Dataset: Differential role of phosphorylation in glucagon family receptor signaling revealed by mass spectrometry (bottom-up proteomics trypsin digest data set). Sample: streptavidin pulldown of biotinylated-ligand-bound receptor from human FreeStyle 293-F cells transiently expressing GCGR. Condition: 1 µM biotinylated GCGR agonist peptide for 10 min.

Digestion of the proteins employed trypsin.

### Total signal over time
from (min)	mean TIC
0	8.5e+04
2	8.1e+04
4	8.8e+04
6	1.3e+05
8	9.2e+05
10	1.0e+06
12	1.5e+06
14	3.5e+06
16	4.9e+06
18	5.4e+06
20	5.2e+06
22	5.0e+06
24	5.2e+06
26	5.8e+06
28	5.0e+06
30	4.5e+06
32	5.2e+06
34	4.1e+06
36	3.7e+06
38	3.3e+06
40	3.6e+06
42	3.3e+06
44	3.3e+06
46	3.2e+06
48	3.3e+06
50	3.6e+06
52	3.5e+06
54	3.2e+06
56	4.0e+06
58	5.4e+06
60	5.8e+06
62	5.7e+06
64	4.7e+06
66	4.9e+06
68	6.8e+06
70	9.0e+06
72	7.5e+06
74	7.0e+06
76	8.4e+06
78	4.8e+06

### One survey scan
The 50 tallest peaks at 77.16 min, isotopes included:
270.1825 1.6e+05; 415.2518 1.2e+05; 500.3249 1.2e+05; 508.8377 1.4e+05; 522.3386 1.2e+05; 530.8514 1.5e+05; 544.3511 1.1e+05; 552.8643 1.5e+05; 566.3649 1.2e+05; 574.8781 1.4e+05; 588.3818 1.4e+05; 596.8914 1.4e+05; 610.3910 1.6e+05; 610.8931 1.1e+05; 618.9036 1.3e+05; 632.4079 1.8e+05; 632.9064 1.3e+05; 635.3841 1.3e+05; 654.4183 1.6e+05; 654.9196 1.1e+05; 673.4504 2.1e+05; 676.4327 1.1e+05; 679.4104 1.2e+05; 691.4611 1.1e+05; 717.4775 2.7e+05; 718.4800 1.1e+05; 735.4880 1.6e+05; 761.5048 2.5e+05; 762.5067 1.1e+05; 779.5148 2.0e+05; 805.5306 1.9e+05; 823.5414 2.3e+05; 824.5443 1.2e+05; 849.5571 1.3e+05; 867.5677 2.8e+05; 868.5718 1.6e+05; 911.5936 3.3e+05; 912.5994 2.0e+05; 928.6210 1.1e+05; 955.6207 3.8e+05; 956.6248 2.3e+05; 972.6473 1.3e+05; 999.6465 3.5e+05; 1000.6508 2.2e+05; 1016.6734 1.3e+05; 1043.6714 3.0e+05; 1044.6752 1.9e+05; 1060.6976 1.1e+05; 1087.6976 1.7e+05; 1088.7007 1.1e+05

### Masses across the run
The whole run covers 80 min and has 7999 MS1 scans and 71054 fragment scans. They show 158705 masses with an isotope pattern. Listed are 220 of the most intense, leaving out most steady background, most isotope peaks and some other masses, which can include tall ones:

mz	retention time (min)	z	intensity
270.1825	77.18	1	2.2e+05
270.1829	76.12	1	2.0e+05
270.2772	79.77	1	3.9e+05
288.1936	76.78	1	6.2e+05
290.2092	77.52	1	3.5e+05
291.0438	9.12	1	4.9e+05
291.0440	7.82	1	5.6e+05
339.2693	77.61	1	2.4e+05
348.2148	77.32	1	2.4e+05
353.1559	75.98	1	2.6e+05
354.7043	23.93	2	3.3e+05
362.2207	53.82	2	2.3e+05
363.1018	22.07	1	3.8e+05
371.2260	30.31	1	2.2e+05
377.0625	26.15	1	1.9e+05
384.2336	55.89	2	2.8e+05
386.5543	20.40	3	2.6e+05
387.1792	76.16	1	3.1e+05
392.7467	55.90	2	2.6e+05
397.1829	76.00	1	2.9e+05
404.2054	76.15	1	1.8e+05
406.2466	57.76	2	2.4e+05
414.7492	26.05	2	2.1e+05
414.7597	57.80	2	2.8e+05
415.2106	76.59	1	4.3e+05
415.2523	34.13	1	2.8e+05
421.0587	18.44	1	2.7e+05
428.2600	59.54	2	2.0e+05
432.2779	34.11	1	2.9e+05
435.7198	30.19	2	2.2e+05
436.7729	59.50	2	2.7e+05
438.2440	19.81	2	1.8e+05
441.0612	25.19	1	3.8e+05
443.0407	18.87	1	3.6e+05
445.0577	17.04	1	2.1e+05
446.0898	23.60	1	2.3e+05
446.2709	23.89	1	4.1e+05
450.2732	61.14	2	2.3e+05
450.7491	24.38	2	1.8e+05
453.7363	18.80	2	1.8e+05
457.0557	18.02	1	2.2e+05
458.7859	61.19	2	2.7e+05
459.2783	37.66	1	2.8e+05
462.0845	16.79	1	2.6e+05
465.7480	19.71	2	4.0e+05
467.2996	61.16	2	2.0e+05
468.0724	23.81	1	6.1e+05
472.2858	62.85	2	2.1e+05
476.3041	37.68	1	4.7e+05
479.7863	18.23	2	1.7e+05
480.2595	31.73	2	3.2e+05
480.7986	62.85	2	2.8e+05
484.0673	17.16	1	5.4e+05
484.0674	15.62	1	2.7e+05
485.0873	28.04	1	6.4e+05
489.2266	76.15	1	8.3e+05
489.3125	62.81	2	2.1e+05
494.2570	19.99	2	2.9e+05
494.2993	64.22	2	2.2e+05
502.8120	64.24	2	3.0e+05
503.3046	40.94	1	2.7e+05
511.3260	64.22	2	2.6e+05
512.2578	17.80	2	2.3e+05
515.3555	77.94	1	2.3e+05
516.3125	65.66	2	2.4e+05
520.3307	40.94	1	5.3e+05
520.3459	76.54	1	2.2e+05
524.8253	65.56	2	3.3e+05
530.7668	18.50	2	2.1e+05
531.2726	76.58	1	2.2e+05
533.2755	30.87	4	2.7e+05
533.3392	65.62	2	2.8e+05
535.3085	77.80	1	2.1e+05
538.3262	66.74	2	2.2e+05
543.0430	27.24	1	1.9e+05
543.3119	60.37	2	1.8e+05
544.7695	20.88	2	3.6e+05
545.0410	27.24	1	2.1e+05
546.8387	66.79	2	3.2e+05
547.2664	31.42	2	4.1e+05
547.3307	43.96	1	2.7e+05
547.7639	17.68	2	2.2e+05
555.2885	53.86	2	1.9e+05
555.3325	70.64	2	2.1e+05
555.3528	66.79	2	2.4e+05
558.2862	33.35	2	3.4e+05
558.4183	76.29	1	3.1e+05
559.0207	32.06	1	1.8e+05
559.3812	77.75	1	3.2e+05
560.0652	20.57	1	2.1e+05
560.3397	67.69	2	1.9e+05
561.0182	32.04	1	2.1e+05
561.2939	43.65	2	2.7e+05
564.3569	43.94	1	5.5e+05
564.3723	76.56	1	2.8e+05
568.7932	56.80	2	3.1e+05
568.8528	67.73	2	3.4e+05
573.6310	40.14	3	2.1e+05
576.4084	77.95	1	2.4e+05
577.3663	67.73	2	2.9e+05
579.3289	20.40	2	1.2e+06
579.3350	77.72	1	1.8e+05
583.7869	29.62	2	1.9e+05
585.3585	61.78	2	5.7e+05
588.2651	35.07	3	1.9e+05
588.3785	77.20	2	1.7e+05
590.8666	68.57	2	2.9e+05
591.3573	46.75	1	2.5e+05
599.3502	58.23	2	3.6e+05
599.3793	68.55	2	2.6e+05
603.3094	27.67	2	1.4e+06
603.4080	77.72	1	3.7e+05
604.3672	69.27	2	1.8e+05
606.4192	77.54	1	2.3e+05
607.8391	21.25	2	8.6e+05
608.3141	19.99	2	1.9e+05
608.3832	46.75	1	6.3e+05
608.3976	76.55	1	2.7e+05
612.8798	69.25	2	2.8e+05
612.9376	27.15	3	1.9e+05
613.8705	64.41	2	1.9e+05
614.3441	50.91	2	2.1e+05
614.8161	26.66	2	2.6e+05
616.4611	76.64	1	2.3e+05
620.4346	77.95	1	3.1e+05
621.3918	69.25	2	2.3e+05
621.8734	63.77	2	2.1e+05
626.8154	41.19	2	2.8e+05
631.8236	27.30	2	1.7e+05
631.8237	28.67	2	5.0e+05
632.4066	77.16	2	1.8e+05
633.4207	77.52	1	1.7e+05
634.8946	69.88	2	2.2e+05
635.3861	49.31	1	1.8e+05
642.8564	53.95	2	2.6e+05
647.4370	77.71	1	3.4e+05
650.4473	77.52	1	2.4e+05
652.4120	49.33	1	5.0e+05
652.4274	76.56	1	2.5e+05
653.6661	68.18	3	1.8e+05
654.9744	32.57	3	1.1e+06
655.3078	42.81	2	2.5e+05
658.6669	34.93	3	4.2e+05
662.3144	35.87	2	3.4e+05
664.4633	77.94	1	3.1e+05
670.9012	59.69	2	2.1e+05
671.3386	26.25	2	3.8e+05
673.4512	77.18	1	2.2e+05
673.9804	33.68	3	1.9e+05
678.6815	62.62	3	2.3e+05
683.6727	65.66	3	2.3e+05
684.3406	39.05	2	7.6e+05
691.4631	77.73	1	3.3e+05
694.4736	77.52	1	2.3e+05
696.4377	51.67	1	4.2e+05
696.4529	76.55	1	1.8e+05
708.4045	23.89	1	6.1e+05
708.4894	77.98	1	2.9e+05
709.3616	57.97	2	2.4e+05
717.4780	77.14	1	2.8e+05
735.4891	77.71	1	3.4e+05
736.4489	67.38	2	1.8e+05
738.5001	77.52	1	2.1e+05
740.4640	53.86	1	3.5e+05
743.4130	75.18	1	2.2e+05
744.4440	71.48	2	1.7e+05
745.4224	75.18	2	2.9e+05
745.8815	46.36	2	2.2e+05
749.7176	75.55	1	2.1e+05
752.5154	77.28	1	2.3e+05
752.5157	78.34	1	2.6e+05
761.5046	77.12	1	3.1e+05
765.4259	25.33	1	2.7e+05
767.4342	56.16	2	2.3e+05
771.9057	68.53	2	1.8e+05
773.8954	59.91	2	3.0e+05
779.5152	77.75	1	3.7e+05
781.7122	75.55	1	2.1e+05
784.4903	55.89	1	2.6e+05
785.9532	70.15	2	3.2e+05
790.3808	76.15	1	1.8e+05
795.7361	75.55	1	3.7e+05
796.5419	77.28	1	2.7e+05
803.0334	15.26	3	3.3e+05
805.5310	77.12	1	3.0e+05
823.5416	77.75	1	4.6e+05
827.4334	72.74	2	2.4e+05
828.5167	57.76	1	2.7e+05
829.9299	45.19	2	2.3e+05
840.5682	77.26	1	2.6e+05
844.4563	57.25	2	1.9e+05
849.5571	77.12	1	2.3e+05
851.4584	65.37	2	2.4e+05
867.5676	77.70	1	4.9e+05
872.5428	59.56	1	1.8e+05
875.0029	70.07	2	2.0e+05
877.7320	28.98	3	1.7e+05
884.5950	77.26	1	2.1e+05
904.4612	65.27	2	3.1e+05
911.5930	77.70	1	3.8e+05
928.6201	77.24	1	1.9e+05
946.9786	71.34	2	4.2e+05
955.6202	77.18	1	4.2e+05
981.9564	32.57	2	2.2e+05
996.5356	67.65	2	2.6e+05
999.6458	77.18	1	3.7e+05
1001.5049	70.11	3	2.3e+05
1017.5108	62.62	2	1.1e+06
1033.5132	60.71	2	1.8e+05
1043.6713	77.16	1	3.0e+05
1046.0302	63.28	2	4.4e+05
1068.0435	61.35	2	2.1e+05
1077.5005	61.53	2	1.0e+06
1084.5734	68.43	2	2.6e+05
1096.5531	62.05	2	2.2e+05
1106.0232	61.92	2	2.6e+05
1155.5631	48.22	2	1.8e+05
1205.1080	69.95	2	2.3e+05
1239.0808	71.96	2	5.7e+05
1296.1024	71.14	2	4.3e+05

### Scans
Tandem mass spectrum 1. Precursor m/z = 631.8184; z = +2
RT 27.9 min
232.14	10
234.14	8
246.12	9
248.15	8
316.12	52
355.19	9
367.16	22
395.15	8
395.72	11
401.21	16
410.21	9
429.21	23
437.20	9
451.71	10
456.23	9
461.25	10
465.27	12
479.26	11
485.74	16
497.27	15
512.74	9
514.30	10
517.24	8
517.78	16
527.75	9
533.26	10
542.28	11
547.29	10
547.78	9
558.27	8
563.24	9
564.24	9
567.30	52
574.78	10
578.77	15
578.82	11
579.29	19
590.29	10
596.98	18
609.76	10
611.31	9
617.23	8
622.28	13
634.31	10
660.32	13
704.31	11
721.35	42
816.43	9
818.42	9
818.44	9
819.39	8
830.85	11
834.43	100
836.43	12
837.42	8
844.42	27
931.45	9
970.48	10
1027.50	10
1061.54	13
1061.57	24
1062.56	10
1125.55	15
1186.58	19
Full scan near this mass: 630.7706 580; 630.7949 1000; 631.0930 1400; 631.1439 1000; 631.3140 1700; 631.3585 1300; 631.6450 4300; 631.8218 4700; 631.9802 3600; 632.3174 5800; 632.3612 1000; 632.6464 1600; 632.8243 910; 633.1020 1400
Peptide: SNNIINETTTR
Certainty: probable
Also possible: -
From: Structural maintenance of chromosomes protein 4 (SMC4, Q9NTJ3)
Ion assignments: 721.35 = y6, 834.43 = y7, 1061.57 = y9, 316.12 = b3, 429.21 = b4, 704.31 = y6-NH3, 816.43 = y7-H2O, 465.27 = y8-H2O(2+), 579.29 = y10-H2O(2+), 401.21 = a4

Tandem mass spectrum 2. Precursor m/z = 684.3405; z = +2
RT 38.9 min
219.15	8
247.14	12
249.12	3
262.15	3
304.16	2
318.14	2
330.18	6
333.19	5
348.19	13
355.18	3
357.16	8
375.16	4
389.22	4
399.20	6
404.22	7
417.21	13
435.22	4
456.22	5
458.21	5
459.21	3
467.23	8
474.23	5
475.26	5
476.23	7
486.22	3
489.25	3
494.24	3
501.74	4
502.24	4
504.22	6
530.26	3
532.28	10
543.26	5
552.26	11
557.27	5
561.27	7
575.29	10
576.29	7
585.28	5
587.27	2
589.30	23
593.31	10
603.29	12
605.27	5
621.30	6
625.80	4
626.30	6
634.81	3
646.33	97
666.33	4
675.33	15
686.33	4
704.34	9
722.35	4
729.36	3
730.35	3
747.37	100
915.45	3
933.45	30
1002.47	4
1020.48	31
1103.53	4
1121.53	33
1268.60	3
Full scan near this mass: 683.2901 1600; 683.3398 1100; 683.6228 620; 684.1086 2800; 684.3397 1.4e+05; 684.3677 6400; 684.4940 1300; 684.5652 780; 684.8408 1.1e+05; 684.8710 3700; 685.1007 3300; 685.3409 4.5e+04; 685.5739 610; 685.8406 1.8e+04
Peptide: VFTSWTGGGAAASR
Certainty: secure
Also possible: -
From: Protease 1 (P15636, Achromobacter lyticus), a common contaminant
Ion assignments: 262.15 = y2, 333.19 = y3, 404.22 = y4, 475.26 = y5, 532.28 = y6, 589.30 = y7, 646.33 = y8, 747.37 = y9, 933.45 = y10, 467.23 = y10(2+), 1020.48 = y11, 1121.53 = y12, 561.27 = y12(2+), 1268.60 = y13, 634.81 = y13(2+), 247.14 = b2, 348.19 = b3, 435.22 = b4, 621.30 = b5, 722.35 = b6, 729.36 = y9-H2O, 1002.47 = y11-H2O, 501.74 = y11-H2O(2+), 1103.53 = y12-H2O, 552.26 = y12-H2O(2+), 625.80 = y13-H2O(2+), 330.18 = b3-H2O, 417.21 = b4-H2O, 603.29 = b5-H2O, 704.34 = b6-H2O, 219.15 = a2, 593.31 = a5, 675.33 = p-H2O(2+), 249.12 = internal FT, 357.16 = internal TSW-H2O, 375.16 = internal TSW, 502.24 = y11-H2O(2+) iso1

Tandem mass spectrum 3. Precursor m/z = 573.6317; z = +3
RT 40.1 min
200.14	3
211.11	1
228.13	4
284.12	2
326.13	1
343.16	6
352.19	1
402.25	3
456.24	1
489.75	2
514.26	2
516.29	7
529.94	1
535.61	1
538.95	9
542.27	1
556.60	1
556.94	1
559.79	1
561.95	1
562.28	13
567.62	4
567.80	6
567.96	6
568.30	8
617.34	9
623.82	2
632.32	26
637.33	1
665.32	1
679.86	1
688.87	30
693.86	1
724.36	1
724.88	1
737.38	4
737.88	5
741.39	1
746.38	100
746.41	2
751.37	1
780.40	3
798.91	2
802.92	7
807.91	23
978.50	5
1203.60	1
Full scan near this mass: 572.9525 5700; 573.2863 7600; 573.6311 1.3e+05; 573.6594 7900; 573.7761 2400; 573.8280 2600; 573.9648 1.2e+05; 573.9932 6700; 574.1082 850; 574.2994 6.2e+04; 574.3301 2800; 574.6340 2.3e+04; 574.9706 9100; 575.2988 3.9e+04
Peptide: NLDIERPTYTNLNR
Certainty: secure
Also possible: -
From: Tubulin alpha-1A chain (TUBA1A, Q71U36) (or a close relative)
Ion assignments: 402.25 = y3, 516.29 = y4, 617.34 = y5, 780.40 = y6, 978.50 = y8, 489.75 = y8(2+), 567.80 = y9(2+), 632.32 = y10(2+), 688.87 = y11(2+), 746.38 = y12(2+), 802.92 = y13(2+), 535.61 = y13(3+), 228.13 = b2, 343.16 = b3, 456.24 = b4, 741.39 = b6, 1203.60 = b10, 623.82 = y10-NH3(2+), 679.86 = y11-H2O(2+), 737.38 = y12-H2O(2+), 737.88 = y12-NH3(2+), 211.11 = b2-NH3, 326.13 = b3-NH3, 724.36 = b6-NH3, 200.14 = a2, 567.62 = p-H2O(3+), 567.96 = p-NH3(3+), 514.26 = internal DIER, 568.30 = y9(2+) iso1

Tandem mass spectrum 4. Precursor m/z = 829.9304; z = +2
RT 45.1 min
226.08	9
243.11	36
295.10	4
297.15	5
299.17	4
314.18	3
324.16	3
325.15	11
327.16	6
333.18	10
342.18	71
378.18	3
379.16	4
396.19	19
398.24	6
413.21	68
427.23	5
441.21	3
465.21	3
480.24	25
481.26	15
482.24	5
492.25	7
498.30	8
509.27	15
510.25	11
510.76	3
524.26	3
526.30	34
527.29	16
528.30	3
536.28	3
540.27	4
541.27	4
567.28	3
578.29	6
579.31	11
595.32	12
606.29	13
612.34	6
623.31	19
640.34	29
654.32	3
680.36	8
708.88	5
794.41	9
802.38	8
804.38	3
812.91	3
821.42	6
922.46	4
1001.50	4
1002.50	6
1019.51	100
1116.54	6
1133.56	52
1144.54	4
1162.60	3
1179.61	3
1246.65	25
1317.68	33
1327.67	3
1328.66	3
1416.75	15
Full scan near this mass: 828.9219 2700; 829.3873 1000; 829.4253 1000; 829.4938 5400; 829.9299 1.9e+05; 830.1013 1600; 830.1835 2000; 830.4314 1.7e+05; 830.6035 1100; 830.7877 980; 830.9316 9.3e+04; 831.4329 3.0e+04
Peptide: NQVALNPQNTVFDAK
Certainty: secure
Also possible: -
From: Heat shock 70 kDa protein 1A (HSPA1A, P0DMV8)
Ion assignments: 333.18 = y3, 480.24 = y4, 579.31 = y5, 680.36 = y6, 794.41 = y7, 922.46 = y8, 1019.51 = y9, 510.25 = y9(2+), 1133.56 = y10, 567.28 = y10(2+), 1246.65 = y11, 1317.68 = y12, 1416.75 = y13, 708.88 = y13(2+), 243.11 = b2, 342.18 = b3, 413.21 = b4, 526.30 = b5, 640.34 = b6, 1179.61 = b11, 1001.50 = y9-H2O, 1002.50 = y9-NH3, 1116.54 = y10-NH3, 226.08 = b2-NH3, 324.16 = b3-H2O, 325.15 = b3-NH3, 396.19 = b4-NH3, 509.27 = b5-NH3, 623.31 = b6-NH3, 1162.60 = b11-NH3, 314.18 = a3, 498.30 = a5, 612.34 = a6, 821.42 = p-NH3(2+), 299.17 = internal QVA, 398.24 = internal VALN, 441.21 = internal PQNT, 540.27 = internal PQNTV

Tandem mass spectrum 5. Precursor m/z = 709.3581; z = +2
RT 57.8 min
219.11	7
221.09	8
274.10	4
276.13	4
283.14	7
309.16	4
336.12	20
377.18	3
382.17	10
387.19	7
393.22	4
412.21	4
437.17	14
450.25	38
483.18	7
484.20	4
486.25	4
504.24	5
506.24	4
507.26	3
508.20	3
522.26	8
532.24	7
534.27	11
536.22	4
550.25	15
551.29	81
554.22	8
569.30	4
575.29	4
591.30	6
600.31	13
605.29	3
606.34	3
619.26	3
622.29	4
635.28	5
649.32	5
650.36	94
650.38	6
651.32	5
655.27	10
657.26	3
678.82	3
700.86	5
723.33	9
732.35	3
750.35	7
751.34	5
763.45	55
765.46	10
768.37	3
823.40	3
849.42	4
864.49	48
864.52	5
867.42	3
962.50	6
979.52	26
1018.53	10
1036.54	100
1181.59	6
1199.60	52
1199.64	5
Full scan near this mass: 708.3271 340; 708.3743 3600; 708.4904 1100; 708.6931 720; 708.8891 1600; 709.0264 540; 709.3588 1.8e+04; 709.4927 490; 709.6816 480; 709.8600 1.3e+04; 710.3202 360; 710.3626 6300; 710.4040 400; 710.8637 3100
Peptide: AFYGDTLVTGFAR
Certainty: secure
Also possible: -
From: Methylcrotonoyl-CoA carboxylase beta chain, mitochondrial (MCCC2, Q9HCC0)
Ion assignments: 393.22 = y3, 450.25 = y4, 551.29 = y5, 650.36 = y6, 763.45 = y7, 864.49 = y8, 979.52 = y9, 1036.54 = y10, 1199.60 = y11, 600.31 = y11(2+), 219.11 = b2, 382.17 = b3, 554.22 = b5, 655.27 = b6, 867.42 = b8, 534.27 = y5-NH3, 962.50 = y9-NH3, 1018.53 = y10-H2O, 1181.59 = y11-H2O, 591.30 = y11-H2O(2+), 536.22 = b5-H2O, 849.42 = b8-H2O, 221.09 = internal YG, 276.13 = internal GFA, 336.12 = internal YGD, 377.18 = internal TGFA, 387.19 = internal GDTL, 437.17 = internal YGDT

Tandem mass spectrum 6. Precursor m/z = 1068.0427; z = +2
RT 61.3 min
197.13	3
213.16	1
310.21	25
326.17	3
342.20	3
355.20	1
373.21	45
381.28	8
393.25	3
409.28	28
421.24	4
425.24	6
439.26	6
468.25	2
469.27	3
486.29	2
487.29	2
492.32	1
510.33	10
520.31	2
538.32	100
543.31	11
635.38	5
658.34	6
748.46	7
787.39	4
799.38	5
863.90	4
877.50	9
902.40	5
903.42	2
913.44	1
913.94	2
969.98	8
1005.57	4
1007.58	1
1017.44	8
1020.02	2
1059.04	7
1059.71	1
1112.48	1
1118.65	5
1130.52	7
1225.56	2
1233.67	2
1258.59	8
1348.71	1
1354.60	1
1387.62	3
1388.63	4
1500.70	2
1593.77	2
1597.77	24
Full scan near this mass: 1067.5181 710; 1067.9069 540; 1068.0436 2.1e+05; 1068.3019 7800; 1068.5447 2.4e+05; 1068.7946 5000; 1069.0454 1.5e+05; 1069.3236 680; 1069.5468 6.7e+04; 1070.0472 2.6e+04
Peptide: PVIVEPLEQLDDEDGLPEK
Certainty: secure
Also possible: -
From: Splicing factor, proline- and glutamine-rich (SFPQ, P23246)
Ion assignments: 373.21 = y3, 486.29 = y4, 543.31 = y5, 658.34 = y6, 787.39 = y7, 902.40 = y8, 1017.44 = y9, 1130.52 = y10, 1258.59 = y11, 1387.62 = y12, 1500.70 = y13, 1597.77 = y14, 799.38 = y14(2+), 863.90 = y15(2+), 913.44 = y16(2+), 969.98 = y17(2+), 197.13 = b2, 310.21 = b3, 409.28 = b4, 538.32 = b5, 635.38 = b6, 748.46 = b7, 877.50 = b8, 1005.57 = b9, 1118.65 = b10, 1233.67 = b11, 1348.71 = b12, 355.20 = y3-H2O, 469.27 = y4-NH3, 520.31 = b5-H2O, 381.28 = a4, 510.33 = a5, 1059.04 = p-H2O(2+), 213.16 = internal VI, 326.17 = internal VEP, 342.20 = internal IVE, 439.26 = internal IVEP, 468.25 = internal PLEQ, 913.94 = y16(2+) iso1, 1388.63 = y12 iso1

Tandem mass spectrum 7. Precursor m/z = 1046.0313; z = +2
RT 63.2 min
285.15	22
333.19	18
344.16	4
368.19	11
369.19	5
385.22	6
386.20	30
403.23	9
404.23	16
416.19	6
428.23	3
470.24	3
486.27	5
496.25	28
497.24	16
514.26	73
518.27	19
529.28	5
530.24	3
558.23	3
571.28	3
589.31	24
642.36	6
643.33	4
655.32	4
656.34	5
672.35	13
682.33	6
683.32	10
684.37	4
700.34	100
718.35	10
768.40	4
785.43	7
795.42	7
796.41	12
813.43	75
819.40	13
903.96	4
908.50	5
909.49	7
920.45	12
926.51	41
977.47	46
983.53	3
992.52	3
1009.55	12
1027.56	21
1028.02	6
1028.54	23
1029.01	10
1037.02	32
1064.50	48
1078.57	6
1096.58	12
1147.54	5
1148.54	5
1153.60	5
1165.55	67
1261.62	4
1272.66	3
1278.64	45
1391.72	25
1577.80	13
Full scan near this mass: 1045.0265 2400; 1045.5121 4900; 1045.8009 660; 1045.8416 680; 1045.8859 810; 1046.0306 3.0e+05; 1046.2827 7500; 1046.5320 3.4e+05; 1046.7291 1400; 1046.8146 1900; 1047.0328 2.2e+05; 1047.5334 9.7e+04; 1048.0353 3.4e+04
Peptide: [+57.0215]-INTQWLLTSGTTEANAWK
Certainty: outside chance
Also possible: -
From: Streptavidin (P22629, Streptomyces avidinii), a common contaminant, if the peptide is right
Ion assignments: 333.19 = y2, 404.23 = y3, 518.27 = y4, 589.31 = y5, 718.35 = y6, 819.40 = y7, 920.45 = y8, 977.47 = y9, 1064.50 = y10, 1165.55 = y11, 1278.64 = y12, 1391.72 = y13, 1577.80 = y14, 903.96 = y16(2+), 285.15 = b2, 386.20 = b3, 514.26 = b4, 700.34 = b5, 813.43 = b6, 926.51 = b7, 1027.56 = b8, 1272.66 = b11, 1147.54 = y11-H2O, 368.19 = b3-H2O, 496.25 = b4-H2O, 682.33 = b5-H2O, 795.42 = b6-H2O, 796.41 = b6-NH3, 908.50 = b7-H2O, 909.49 = b7-NH3, 1009.55 = b8-H2O, 1096.58 = b9-H2O, 1153.60 = b10-H2O, 486.27 = a4, 672.35 = a5, 785.43 = a6, 1037.02 = p-H2O(2+), 344.16 = internal NTQ, 416.19 = internal TQW, 428.23 = internal QWL, 529.28 = internal TQWL, 530.24 = internal NTQW

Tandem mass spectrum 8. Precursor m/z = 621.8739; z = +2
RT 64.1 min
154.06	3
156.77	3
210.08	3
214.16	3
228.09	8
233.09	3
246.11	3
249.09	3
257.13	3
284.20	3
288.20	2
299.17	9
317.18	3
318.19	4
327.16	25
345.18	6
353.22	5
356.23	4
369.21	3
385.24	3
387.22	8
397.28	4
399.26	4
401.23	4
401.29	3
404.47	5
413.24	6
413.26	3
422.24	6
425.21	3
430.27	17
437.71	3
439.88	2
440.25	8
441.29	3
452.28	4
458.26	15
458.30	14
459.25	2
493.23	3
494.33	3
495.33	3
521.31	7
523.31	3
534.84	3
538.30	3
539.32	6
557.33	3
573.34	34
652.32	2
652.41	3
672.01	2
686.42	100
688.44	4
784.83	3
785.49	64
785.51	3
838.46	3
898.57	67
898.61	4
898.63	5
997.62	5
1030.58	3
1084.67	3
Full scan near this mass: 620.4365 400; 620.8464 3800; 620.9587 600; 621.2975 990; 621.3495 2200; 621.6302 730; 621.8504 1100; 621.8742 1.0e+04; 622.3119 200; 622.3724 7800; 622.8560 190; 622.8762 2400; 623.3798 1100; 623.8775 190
Peptide: ASSVLVIDGLLR
Certainty: secure
Also possible: -
From: Glucagon receptor (GCGR, P47871)
Ion assignments: 288.20 = y2, 401.29 = y3, 458.30 = y4, 573.34 = y5, 686.42 = y6, 785.49 = y7, 898.57 = y8, 1084.67 = y10, 246.11 = b3, 345.18 = b4, 458.26 = b5, 557.33 = b6, 441.29 = y4-NH3, 228.09 = b3-H2O, 327.16 = b4-H2O, 440.25 = b5-H2O, 539.32 = b6-H2O, 652.41 = b7-H2O, 317.18 = a4, 430.27 = a5, 284.20 = internal GLL, 387.22 = internal SSVL

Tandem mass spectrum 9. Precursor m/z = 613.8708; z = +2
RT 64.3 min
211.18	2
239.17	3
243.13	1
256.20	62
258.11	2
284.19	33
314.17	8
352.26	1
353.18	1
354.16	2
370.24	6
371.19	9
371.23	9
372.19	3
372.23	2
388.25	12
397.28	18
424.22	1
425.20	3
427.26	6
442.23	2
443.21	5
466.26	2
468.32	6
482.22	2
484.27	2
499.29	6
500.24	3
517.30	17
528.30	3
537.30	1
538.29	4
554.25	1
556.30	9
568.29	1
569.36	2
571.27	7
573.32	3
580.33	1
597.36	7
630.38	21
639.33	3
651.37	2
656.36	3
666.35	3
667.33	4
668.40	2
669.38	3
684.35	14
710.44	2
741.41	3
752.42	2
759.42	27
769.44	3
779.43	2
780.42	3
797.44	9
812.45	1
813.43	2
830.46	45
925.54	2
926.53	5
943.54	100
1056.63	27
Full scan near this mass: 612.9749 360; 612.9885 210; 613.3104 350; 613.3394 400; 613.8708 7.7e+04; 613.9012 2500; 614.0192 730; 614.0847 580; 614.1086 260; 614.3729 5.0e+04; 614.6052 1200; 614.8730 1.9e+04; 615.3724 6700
Peptide: [+57.0215]-ILLAELEQLK
Certainty: probable
Also possible: -
From: Vimentin (VIM, P08670)
Ion assignments: 388.25 = y3, 517.30 = y4, 630.38 = y5, 759.42 = y6, 830.46 = y7, 943.54 = y8, 1056.63 = y9, 284.19 = b2, 397.28 = b3, 468.32 = b4, 597.36 = b5, 710.44 = b6, 370.24 = y3-H2O, 371.23 = y3-NH3, 499.29 = y4-H2O, 741.41 = y6-H2O, 812.45 = y7-H2O, 813.43 = y7-NH3, 925.54 = y8-H2O, 256.20 = a2, 569.36 = a5, 243.13 = internal EL, 258.11 = internal EQ, 314.17 = internal LAE, 353.18 = internal LEQ-H2O, 371.19 = internal LEQ, 427.26 = internal LLAE, 443.21 = internal AELE, 484.27 = internal LEQL, 500.24 = internal ELEQ

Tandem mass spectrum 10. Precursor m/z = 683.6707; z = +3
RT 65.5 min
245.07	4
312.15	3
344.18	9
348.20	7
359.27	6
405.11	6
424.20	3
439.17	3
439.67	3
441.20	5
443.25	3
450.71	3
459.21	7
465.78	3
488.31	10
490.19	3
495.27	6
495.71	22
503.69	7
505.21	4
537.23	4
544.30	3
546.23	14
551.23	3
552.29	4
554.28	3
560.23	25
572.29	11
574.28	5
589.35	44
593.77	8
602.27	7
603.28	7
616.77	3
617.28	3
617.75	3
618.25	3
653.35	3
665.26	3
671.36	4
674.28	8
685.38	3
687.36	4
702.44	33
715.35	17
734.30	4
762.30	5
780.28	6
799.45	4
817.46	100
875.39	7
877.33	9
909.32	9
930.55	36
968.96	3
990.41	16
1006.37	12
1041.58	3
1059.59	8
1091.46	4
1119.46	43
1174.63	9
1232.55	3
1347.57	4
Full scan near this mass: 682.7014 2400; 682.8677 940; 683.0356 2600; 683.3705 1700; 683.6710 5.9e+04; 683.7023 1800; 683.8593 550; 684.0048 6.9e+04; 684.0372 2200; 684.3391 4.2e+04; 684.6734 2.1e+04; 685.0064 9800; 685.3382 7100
Peptide: IPHFGYC[+57.0215]DEIDLTELVK
Certainty: secure
Also possible: -
From: Lipoamide acyltransferase component of branched-chain alpha-keto acid dehydrogenase complex, mitochondrial (DBT, P11182)
Ion assignments: 359.27 = y3, 488.31 = y4, 589.35 = y5, 702.44 = y6, 817.46 = y7, 930.55 = y8, 465.78 = y8(2+), 1059.59 = y9, 1174.63 = y10, 348.20 = b3, 495.27 = b4, 552.29 = b5, 715.35 = b6, 875.39 = b7, 990.41 = b8, 495.71 = b8(2+), 1119.46 = b9, 560.23 = b9(2+), 1232.55 = b10, 616.77 = b10(2+), 1347.57 = b11, 674.28 = b11(2+), 799.45 = y7-H2O, 1041.58 = y9-H2O, 551.23 = b9-H2O(2+), 687.36 = a6, 1091.46 = a9, 344.18 = internal LTE, 405.11 = internal C[+57.0215]DE, 443.25 = internal IDLT, 459.21 = internal DLTE, 602.27 = internal PHFGY, 762.30 = internal PHFGYC[+57.0215], 617.28 = b10(2+) iso1

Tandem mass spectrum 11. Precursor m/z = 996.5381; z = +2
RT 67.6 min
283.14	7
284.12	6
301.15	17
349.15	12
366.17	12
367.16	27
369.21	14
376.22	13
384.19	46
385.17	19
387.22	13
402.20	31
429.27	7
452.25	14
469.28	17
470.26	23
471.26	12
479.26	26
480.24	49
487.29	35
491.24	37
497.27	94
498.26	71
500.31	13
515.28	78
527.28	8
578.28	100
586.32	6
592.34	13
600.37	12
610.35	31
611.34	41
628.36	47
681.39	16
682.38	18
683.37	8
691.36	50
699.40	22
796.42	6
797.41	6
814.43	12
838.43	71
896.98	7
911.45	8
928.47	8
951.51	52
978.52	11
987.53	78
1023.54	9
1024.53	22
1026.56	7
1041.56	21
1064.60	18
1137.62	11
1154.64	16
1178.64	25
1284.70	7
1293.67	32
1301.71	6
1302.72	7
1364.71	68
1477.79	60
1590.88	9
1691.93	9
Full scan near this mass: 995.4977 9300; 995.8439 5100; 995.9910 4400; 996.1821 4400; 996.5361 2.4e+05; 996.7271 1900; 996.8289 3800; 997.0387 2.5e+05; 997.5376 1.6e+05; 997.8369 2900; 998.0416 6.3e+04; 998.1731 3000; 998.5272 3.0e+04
Peptide: QATTIIADNIIFLSDQTK
Certainty: secure
Also possible: -
From: Single-stranded DNA-binding protein, mitochondrial (SSBP1, Q04837)
Ion assignments: 376.22 = y3, 491.24 = y4, 578.28 = y5, 691.36 = y6, 838.43 = y7, 951.51 = y8, 1064.60 = y9, 1178.64 = y10, 1293.67 = y11, 1364.71 = y12, 1477.79 = y13, 1590.88 = y14, 1691.93 = y15, 896.98 = y16(2+), 301.15 = b3, 402.20 = b4, 515.28 = b5, 628.36 = b6, 699.40 = b7, 814.43 = b8, 928.47 = b9, 1041.56 = b10, 1154.64 = b11, 1301.71 = b12, 283.14 = b3-H2O, 284.12 = b3-NH3, 384.19 = b4-H2O, 385.17 = b4-NH3, 497.27 = b5-H2O, 498.26 = b5-NH3, 610.35 = b6-H2O, 611.34 = b6-NH3, 681.39 = b7-H2O, 682.38 = b7-NH3, 796.42 = b8-H2O, 911.45 = b9-NH3, 1023.54 = b10-H2O, 1024.53 = b10-NH3, 1137.62 = b11-NH3, 1284.70 = b12-NH3, 487.29 = a5, 600.37 = a6, 987.53 = p-H2O(2+), 387.22 = internal ATTI, 429.27 = internal TTII, 1302.72 = b12 iso1

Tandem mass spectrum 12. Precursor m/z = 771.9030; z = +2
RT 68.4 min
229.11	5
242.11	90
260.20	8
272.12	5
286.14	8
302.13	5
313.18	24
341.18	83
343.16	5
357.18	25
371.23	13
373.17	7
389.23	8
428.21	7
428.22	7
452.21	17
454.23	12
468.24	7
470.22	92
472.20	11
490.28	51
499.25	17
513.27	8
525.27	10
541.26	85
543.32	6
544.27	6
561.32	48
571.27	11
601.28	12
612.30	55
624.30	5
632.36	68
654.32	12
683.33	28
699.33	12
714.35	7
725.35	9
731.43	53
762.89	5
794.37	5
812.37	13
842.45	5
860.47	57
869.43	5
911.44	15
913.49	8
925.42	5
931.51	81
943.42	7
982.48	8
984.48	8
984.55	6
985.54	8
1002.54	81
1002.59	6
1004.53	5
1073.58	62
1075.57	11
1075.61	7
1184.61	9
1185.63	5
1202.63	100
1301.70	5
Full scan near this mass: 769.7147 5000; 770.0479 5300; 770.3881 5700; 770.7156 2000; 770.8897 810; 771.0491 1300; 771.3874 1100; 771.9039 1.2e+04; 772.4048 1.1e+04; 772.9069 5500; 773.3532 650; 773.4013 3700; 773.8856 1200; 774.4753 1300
Peptide: [+42.0106]-AAGVEAAAEVAATEIK
Certainty: secure
Also possible: -
From: Heterogeneous nuclear ribonucleoprotein M (HNRNPM, P52272)
Ion assignments: 260.20 = y2, 389.23 = y3, 490.28 = y4, 561.32 = y5, 632.36 = y6, 731.43 = y7, 860.47 = y8, 931.51 = y9, 1002.54 = y10, 1073.58 = y11, 1202.63 = y12, 1301.70 = y13, 242.11 = b3, 341.18 = b4, 470.22 = b5, 541.26 = b6, 612.30 = b7, 683.33 = b8, 812.37 = b9, 911.44 = b10, 982.48 = b11, 371.23 = y3-H2O, 543.32 = y5-H2O, 842.45 = y8-H2O, 913.49 = y9-H2O, 984.55 = y10-H2O, 1184.61 = y12-H2O, 452.21 = b5-H2O, 794.37 = b9-H2O, 513.27 = a6, 762.89 = p-H2O(2+), 272.12 = internal EAA, 286.14 = internal GVE, 357.18 = internal AGVE

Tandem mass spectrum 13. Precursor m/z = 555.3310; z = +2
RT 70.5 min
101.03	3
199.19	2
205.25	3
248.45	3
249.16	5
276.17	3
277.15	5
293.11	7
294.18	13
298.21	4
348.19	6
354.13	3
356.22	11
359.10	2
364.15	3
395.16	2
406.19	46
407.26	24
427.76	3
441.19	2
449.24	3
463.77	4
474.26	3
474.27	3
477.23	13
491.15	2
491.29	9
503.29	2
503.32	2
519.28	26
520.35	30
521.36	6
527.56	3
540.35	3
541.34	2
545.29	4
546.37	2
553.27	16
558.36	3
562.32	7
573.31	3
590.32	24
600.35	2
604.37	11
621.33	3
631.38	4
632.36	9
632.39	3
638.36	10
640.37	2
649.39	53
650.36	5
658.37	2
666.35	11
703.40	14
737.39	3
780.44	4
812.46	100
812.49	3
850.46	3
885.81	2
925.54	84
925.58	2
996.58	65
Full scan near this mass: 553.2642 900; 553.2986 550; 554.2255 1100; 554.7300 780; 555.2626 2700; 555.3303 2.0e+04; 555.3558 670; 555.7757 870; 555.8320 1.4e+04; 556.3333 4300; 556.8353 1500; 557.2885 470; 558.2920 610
Peptide: IAIYELLFK
Certainty: secure
Also possible: -
From: Small ribosomal subunit protein eS10 (RPS10, P46783)
Ion assignments: 294.18 = y2, 407.26 = y3, 520.35 = y4, 649.39 = y5, 812.46 = y6, 925.54 = y7, 996.58 = y8, 298.21 = b3, 590.32 = b5, 703.40 = b6, 276.17 = y2-H2O, 277.15 = y2-NH3, 503.32 = y4-NH3, 631.38 = y5-H2O, 632.36 = y5-NH3, 293.11 = internal YE, 348.19 = internal AIY, 356.22 = internal ELL, 406.19 = internal IYE, 477.23 = internal AIYE, 519.28 = internal IYEL

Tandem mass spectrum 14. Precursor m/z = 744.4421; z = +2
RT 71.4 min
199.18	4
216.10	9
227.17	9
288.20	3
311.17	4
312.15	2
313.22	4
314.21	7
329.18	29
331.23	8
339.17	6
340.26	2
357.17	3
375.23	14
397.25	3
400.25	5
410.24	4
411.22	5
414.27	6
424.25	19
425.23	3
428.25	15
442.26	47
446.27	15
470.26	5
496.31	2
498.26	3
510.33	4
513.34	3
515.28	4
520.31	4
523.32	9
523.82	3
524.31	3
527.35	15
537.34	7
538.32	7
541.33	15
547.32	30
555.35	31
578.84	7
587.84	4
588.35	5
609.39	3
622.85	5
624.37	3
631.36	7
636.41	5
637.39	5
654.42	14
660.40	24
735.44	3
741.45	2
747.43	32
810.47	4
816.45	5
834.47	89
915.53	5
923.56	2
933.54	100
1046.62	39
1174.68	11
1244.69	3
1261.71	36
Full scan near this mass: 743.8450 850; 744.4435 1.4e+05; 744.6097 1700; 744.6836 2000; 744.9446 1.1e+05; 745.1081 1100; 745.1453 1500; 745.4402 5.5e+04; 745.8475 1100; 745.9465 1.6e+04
Peptide: LISQIVSSITASLR
Certainty: secure
Also possible: -
From: Tubulin alpha-1B chain (TUBA1B, P68363) (or a close relative)
Ion assignments: 288.20 = y2, 375.23 = y3, 446.27 = y4, 547.32 = y5, 660.40 = y6, 747.43 = y7, 834.47 = y8, 933.54 = y9, 1046.62 = y10, 523.82 = y10(2+), 1174.68 = y11, 587.84 = y11(2+), 1261.71 = y12, 631.36 = y12(2+), 227.17 = b2, 314.21 = b3, 442.26 = b4, 555.35 = b5, 654.42 = b6, 741.45 = b7, 816.45 = y8-H2O, 915.53 = y9-H2O, 578.84 = y11-H2O(2+), 1244.69 = y12-NH3, 622.85 = y12-NH3(2+), 424.25 = b4-H2O, 425.23 = b4-NH3, 537.34 = b5-H2O, 538.32 = b5-NH3, 636.41 = b6-H2O, 637.39 = b6-NH3, 810.47 = b8-H2O, 923.56 = b9-H2O, 199.18 = a2, 414.27 = a4, 527.35 = a5, 735.44 = p-H2O(2+), 216.10 = internal SQ, 311.17 = internal ISQ-H2O, 329.18 = internal ISQ, 428.25 = internal SQIV, 588.35 = y11(2+) iso1

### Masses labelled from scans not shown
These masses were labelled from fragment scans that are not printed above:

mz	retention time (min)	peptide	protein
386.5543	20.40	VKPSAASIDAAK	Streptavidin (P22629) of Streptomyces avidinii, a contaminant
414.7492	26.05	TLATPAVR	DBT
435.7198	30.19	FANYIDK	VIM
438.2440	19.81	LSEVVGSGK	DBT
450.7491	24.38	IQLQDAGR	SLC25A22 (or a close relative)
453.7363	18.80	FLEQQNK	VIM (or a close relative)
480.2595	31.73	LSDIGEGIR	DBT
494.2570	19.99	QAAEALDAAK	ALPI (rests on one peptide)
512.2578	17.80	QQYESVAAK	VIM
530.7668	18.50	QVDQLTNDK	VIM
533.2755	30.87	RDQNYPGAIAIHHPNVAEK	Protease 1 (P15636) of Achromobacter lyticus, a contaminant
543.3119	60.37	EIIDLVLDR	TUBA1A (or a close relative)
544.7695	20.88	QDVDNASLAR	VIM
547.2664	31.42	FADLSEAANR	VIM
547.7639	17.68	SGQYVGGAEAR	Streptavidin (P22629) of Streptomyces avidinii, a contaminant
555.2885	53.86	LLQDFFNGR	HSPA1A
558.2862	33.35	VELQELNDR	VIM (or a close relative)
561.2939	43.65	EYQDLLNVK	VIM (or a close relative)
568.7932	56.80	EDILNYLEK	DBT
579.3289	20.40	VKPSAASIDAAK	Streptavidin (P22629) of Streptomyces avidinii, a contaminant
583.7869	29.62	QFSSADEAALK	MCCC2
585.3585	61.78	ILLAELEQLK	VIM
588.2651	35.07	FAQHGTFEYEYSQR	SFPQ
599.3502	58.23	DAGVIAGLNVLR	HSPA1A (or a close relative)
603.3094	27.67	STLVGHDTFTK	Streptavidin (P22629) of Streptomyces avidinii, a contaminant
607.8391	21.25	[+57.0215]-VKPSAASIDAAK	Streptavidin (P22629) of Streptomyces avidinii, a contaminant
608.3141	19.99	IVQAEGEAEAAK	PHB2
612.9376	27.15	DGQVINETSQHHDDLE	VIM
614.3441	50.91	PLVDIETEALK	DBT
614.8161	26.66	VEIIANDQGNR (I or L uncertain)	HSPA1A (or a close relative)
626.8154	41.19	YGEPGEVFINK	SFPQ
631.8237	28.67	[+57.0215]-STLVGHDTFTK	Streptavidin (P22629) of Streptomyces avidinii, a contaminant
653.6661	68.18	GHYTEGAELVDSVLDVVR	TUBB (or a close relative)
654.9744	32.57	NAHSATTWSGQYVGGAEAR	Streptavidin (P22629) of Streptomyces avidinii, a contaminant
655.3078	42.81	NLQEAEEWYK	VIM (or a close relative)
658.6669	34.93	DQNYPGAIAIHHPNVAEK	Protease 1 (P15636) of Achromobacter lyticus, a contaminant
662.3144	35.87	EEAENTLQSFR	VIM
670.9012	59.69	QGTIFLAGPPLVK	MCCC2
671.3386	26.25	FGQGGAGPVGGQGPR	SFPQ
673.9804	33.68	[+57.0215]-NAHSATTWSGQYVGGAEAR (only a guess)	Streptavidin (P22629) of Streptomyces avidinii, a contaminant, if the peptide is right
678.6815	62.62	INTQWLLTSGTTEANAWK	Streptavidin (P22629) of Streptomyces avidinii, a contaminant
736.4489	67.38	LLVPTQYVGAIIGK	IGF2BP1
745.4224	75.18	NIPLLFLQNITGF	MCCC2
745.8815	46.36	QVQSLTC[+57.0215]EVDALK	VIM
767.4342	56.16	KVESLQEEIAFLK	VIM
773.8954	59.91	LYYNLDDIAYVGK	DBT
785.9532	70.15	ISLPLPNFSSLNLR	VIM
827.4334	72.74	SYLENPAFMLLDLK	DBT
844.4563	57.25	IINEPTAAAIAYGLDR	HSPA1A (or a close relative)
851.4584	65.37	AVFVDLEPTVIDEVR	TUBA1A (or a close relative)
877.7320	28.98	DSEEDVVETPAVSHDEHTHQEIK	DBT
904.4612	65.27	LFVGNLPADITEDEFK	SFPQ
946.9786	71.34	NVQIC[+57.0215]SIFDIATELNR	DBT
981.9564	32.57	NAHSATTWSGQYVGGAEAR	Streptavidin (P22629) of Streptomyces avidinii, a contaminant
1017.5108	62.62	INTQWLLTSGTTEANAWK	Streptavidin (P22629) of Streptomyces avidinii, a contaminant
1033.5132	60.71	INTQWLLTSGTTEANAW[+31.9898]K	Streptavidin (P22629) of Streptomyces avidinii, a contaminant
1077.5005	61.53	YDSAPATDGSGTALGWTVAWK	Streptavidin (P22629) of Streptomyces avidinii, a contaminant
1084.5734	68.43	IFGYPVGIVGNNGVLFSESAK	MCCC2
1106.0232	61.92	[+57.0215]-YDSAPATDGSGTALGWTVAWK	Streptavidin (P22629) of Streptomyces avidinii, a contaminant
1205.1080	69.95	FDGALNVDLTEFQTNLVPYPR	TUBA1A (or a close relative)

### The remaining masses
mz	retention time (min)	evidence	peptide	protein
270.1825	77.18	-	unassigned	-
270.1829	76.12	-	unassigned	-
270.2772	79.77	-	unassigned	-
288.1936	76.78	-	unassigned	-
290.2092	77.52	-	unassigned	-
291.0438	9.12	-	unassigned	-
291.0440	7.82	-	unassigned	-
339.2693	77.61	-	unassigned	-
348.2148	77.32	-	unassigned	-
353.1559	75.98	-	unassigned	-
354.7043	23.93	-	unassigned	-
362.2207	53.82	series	likely a PEG-type polymer or detergent, one of a series 44.026 Da apart in neutral mass	-
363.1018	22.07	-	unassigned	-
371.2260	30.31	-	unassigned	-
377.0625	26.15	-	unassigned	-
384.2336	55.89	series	likely a PEG-type polymer or detergent, one of a series 44.026 Da apart in neutral mass	-
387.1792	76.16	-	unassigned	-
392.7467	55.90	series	likely a PEG-type polymer or detergent, one of a series 44.026 Da apart in neutral mass	-
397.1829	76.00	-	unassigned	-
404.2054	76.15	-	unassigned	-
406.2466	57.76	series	likely a PEG-type polymer or detergent, one of a series 44.026 Da apart in neutral mass	-
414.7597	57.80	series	likely a PEG-type polymer or detergent, one of a series 44.026 Da apart in neutral mass	-
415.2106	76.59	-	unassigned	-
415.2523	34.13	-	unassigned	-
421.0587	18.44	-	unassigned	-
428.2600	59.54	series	likely a PEG-type polymer or detergent, one of a series 44.026 Da apart in neutral mass	-
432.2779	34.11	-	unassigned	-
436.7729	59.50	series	likely a PEG-type polymer or detergent, one of a series 44.026 Da apart in neutral mass	-
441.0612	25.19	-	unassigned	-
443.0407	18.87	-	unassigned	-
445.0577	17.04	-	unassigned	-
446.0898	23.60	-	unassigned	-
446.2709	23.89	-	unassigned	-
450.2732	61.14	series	likely a PEG-type polymer or detergent, one of a series 44.026 Da apart in neutral mass	-
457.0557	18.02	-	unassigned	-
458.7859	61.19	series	likely a PEG-type polymer or detergent, one of a series 44.026 Da apart in neutral mass	-
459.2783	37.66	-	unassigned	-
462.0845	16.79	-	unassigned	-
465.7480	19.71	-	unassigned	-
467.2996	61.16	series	likely a PEG-type polymer or detergent, one of a series 44.026 Da apart in neutral mass	-
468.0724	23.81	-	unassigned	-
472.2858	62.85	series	likely a PEG-type polymer or detergent, one of a series 44.026 Da apart in neutral mass	-
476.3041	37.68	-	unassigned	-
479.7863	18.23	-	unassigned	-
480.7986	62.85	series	likely a PEG-type polymer or detergent, one of a series 44.026 Da apart in neutral mass	-
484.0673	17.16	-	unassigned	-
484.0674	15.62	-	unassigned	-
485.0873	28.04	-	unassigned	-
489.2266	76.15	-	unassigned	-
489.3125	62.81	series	likely a PEG-type polymer or detergent, one of a series 44.026 Da apart in neutral mass	-
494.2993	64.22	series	likely a PEG-type polymer or detergent, one of a series 44.026 Da apart in neutral mass	-
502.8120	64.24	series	likely a PEG-type polymer or detergent, one of a series 44.026 Da apart in neutral mass	-
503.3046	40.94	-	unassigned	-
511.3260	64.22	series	likely a PEG-type polymer or detergent, one of a series 44.026 Da apart in neutral mass	-
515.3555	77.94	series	likely a PEG-type polymer or detergent, one of a series 44.026 Da apart in neutral mass	-
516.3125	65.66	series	likely a PEG-type polymer or detergent, one of a series 44.026 Da apart in neutral mass	-
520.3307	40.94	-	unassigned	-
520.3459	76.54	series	likely a PEG-type polymer or detergent, one of a series 44.026 Da apart in neutral mass	-
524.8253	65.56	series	likely a PEG-type polymer or detergent, one of a series 44.026 Da apart in neutral mass	-
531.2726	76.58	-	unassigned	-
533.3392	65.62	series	likely a PEG-type polymer or detergent, one of a series 44.026 Da apart in neutral mass	-
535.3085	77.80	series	likely a PEG-type polymer or detergent, one of a series 44.026 Da apart in neutral mass	-
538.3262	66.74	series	likely a PEG-type polymer or detergent, one of a series 44.026 Da apart in neutral mass	-
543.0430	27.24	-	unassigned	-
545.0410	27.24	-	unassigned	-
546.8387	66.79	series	likely a PEG-type polymer or detergent, one of a series 44.026 Da apart in neutral mass	-
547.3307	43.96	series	likely a PEG-type polymer or detergent, one of a series 44.026 Da apart in neutral mass	-
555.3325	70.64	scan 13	IAIYELLFK	RPS10
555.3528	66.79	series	likely a PEG-type polymer or detergent, one of a series 44.026 Da apart in neutral mass	-
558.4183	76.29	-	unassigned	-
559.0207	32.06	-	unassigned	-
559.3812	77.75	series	likely a PEG-type polymer or detergent, one of a series 44.026 Da apart in neutral mass	-
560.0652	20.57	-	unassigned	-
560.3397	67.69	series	likely a PEG-type polymer or detergent, one of a series 44.026 Da apart in neutral mass	-
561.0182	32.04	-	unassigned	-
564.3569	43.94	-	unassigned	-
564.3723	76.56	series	likely a PEG-type polymer or detergent, one of a series 44.026 Da apart in neutral mass	-
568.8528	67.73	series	likely a PEG-type polymer or detergent, one of a series 44.026 Da apart in neutral mass	-
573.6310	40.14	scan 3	NLDIERPTYTNLNR	TUBA1A (or a close relative)
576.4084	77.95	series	likely a PEG-type polymer or detergent, one of a series 44.026 Da apart in neutral mass	-
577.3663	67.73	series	likely a PEG-type polymer or detergent, one of a series 44.026 Da apart in neutral mass	-
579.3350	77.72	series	likely a PEG-type polymer or detergent, one of a series 44.026 Da apart in neutral mass	-
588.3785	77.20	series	likely a PEG-type polymer or detergent, one of a series 44.026 Da apart in neutral mass	-
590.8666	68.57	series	likely a PEG-type polymer or detergent, one of a series 44.026 Da apart in neutral mass	-
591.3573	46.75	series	likely a PEG-type polymer or detergent, one of a series 44.026 Da apart in neutral mass	-
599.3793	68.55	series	likely a PEG-type polymer or detergent, one of a series 44.026 Da apart in neutral mass	-
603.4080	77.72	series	likely a PEG-type polymer or detergent, one of a series 44.026 Da apart in neutral mass	-
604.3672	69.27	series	likely a PEG-type polymer or detergent, one of a series 44.026 Da apart in neutral mass	-
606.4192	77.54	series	likely a PEG-type polymer or detergent, one of a series 44.026 Da apart in neutral mass	-
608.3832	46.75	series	likely a PEG-type polymer or detergent, one of a series 44.026 Da apart in neutral mass	-
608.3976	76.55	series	likely a PEG-type polymer or detergent, one of a series 44.026 Da apart in neutral mass	-
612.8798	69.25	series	likely a PEG-type polymer or detergent, one of a series 44.026 Da apart in neutral mass	-
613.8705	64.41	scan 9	[+57.0215]-ILLAELEQLK	VIM
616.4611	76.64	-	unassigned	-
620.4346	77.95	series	likely a PEG-type polymer or detergent, one of a series 44.026 Da apart in neutral mass	-
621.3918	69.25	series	likely a PEG-type polymer or detergent, one of a series 44.026 Da apart in neutral mass	-
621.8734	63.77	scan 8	ASSVLVIDGLLR	GCGR
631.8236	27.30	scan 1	SNNIINETTTR	SMC4
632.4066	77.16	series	likely a PEG-type polymer or detergent, one of a series 44.026 Da apart in neutral mass	-
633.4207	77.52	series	likely a PEG-type polymer or detergent, one of a series 44.026 Da apart in neutral mass	-
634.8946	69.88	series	likely a PEG-type polymer or detergent, one of a series 44.026 Da apart in neutral mass	-
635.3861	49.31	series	likely a PEG-type polymer or detergent, one of a series 44.026 Da apart in neutral mass	-
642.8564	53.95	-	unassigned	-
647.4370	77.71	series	likely a PEG-type polymer or detergent, one of a series 44.026 Da apart in neutral mass	-
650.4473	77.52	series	likely a PEG-type polymer or detergent, one of a series 44.026 Da apart in neutral mass	-
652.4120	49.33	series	likely a PEG-type polymer or detergent, one of a series 44.026 Da apart in neutral mass	-
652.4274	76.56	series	likely a PEG-type polymer or detergent, one of a series 44.026 Da apart in neutral mass	-
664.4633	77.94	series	likely a PEG-type polymer or detergent, one of a series 44.026 Da apart in neutral mass	-
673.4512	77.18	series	likely a PEG-type polymer or detergent, one of a series 44.026 Da apart in neutral mass	-
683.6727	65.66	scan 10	IPHFGYC[+57.0215]DEIDLTELVK	DBT
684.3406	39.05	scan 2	VFTSWTGGGAAASR	Protease 1 (P15636) of Achromobacter lyticus, a contaminant
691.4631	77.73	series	likely a PEG-type polymer or detergent, one of a series 44.026 Da apart in neutral mass	-
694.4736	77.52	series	likely a PEG-type polymer or detergent, one of a series 44.026 Da apart in neutral mass	-
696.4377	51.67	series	likely a PEG-type polymer or detergent, one of a series 44.026 Da apart in neutral mass	-
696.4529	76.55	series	likely a PEG-type polymer or detergent, one of a series 44.026 Da apart in neutral mass	-
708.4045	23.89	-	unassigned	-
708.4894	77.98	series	likely a PEG-type polymer or detergent, one of a series 44.026 Da apart in neutral mass	-
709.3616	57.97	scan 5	AFYGDTLVTGFAR	MCCC2
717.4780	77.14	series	likely a PEG-type polymer or detergent, one of a series 44.026 Da apart in neutral mass	-
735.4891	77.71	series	likely a PEG-type polymer or detergent, one of a series 44.026 Da apart in neutral mass	-
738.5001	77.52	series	likely a PEG-type polymer or detergent, one of a series 44.026 Da apart in neutral mass	-
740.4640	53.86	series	likely a PEG-type polymer or detergent, one of a series 44.026 Da apart in neutral mass	-
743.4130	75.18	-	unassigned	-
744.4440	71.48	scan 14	LISQIVSSITASLR	TUBA1B (or a close relative)
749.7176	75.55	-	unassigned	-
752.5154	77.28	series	likely a PEG-type polymer or detergent, one of a series 44.026 Da apart in neutral mass	-
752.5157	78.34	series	likely a PEG-type polymer or detergent, one of a series 44.026 Da apart in neutral mass	-
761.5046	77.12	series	likely a PEG-type polymer or detergent, one of a series 44.026 Da apart in neutral mass	-
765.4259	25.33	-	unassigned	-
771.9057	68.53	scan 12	[+42.0106]-AAGVEAAAEVAATEIK	HNRNPM
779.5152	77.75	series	likely a PEG-type polymer or detergent, one of a series 44.026 Da apart in neutral mass	-
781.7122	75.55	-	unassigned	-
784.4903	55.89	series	likely a PEG-type polymer or detergent, one of a series 44.026 Da apart in neutral mass	-
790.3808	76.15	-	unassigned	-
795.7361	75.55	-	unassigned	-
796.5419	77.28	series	likely a PEG-type polymer or detergent, one of a series 44.026 Da apart in neutral mass	-
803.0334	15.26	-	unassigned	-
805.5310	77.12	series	likely a PEG-type polymer or detergent, one of a series 44.026 Da apart in neutral mass	-
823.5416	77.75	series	likely a PEG-type polymer or detergent, one of a series 44.026 Da apart in neutral mass	-
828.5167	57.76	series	likely a PEG-type polymer or detergent, one of a series 44.026 Da apart in neutral mass	-
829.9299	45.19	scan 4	NQVALNPQNTVFDAK	HSPA1A
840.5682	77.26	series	likely a PEG-type polymer or detergent, one of a series 44.026 Da apart in neutral mass	-
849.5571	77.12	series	likely a PEG-type polymer or detergent, one of a series 44.026 Da apart in neutral mass	-
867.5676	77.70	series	likely a PEG-type polymer or detergent, one of a series 44.026 Da apart in neutral mass	-
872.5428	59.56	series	likely a PEG-type polymer or detergent, one of a series 44.026 Da apart in neutral mass	-
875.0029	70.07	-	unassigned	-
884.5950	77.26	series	likely a PEG-type polymer or detergent, one of a series 44.026 Da apart in neutral mass	-
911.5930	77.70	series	likely a PEG-type polymer or detergent, one of a series 44.026 Da apart in neutral mass	-
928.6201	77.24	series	likely a PEG-type polymer or detergent, one of a series 44.026 Da apart in neutral mass	-
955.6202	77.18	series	likely a PEG-type polymer or detergent, one of a series 44.026 Da apart in neutral mass	-
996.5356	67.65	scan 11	QATTIIADNIIFLSDQTK	SSBP1
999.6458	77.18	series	likely a PEG-type polymer or detergent, one of a series 44.026 Da apart in neutral mass	-
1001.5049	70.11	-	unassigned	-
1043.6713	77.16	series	likely a PEG-type polymer or detergent, one of a series 44.026 Da apart in neutral mass	-
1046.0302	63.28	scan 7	[+57.0215]-INTQWLLTSGTTEANAWK (only a guess)	Streptavidin (P22629) of Streptomyces avidinii, a contaminant, if the peptide is right
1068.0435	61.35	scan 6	PVIVEPLEQLDDEDGLPEK	SFPQ
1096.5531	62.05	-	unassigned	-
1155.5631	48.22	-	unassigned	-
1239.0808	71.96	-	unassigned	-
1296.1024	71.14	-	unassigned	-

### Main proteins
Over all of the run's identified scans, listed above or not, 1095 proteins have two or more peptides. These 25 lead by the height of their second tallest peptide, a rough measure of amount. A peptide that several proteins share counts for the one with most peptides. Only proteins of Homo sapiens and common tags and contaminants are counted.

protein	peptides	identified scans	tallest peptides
Streptavidin (P22629, Streptomyces avidinii), a common contaminant	47	567	1.4e+06 1.2e+06 1.2e+06
Protease 1 (P15636, Achromobacter lyticus), a common contaminant	34	202	7.6e+05 4.2e+05 3.3e+05
Vimentin (VIM, P08670)	61	458	5.7e+05 4.1e+05 3.6e+05
Splicing factor, proline- and glutamine-rich (SFPQ, P23246)	55	413	3.8e+05 3.5e+05 3.2e+05
Lipoamide acyltransferase component of branched-chain alpha-keto acid dehydrogenase complex, mitochondrial (DBT, P11182)	37	341	4.2e+05 3.2e+05 3.1e+05
Methylcrotonoyl-CoA carboxylase beta chain, mitochondrial (MCCC2, Q9HCC0)	75	487	2.9e+05 2.6e+05 2.4e+05
Heat shock 70 kDa protein 1A (HSPA1A, P0DMV8)	65	470	3.6e+05 2.6e+05 2.5e+05
Tubulin alpha-1A chain (TUBA1A, Q71U36) (or a close relative)	44	251	2.4e+05 2.3e+05 2.1e+05
ADP/ATP translocase 2 (SLC25A5, P05141)	34	143	2.1e+05 1.7e+05 1.7e+05
Tubulin beta chain (TUBB, P07437)	47	303	1.8e+05 1.6e+05 1.5e+05
Prohibitin 1 (PHB1, P35232)	29	159	1.9e+05 1.6e+05 1.4e+05
Propionyl-CoA carboxylase beta chain, mitochondrial (PCCB, P05166)	31	236	1.6e+05 1.5e+05 1.2e+05
Elongation factor 1-alpha 1 (EEF1A1, P68104) (or a close relative)	28	130	1.7e+05 1.5e+05 1.4e+05
Glucagon receptor (GCGR, P47871)	21	102	2.1e+05 1.5e+05 1.1e+05
Single-stranded DNA-binding protein, mitochondrial (SSBP1, Q04837)	13	72	2.6e+05 1.4e+05 1.4e+05
Histone H2AX (H2AX, P16104) (or a close relative)	11	33	1.5e+05 1.4e+05 8.8e+04
Keratin, type II cytoskeletal 1 (KRT1, P04264), a common contaminant	60	210	2.8e+05 1.3e+05 1.1e+05
Actin, cytoplasmic 2 (ACTG1, P63261)	26	133	1.3e+05 1.3e+05 9.7e+04
Prohibitin-2 (PHB2, Q99623)	23	114	1.9e+05 1.3e+05 1.3e+05
Polyadenylate-binding protein 1 (PABPC1, P11940)	42	187	1.4e+05 1.2e+05 9.2e+04
RNA-binding protein EWS (EWSR1, Q01844)	13	74	1.2e+05 1.2e+05 4.1e+04
Small ribosomal subunit protein eS7 (RPS7, P62081)	10	50	1.7e+05 1.2e+05 7.3e+04
Histone H2B type 1-D (H2BC5, P58876) (or a close relative)	5	27	1.7e+05 1.2e+05 3.3e+04
Heterogeneous nuclear ribonucleoprotein M (HNRNPM, P52272)	48	177	1.8e+05 1.1e+05 6.9e+04
Insulin-like growth factor 2 mRNA-binding protein 1 (IGF2BP1, Q9NZI8)	34	165	1.8e+05 1.1e+05 9.9e+04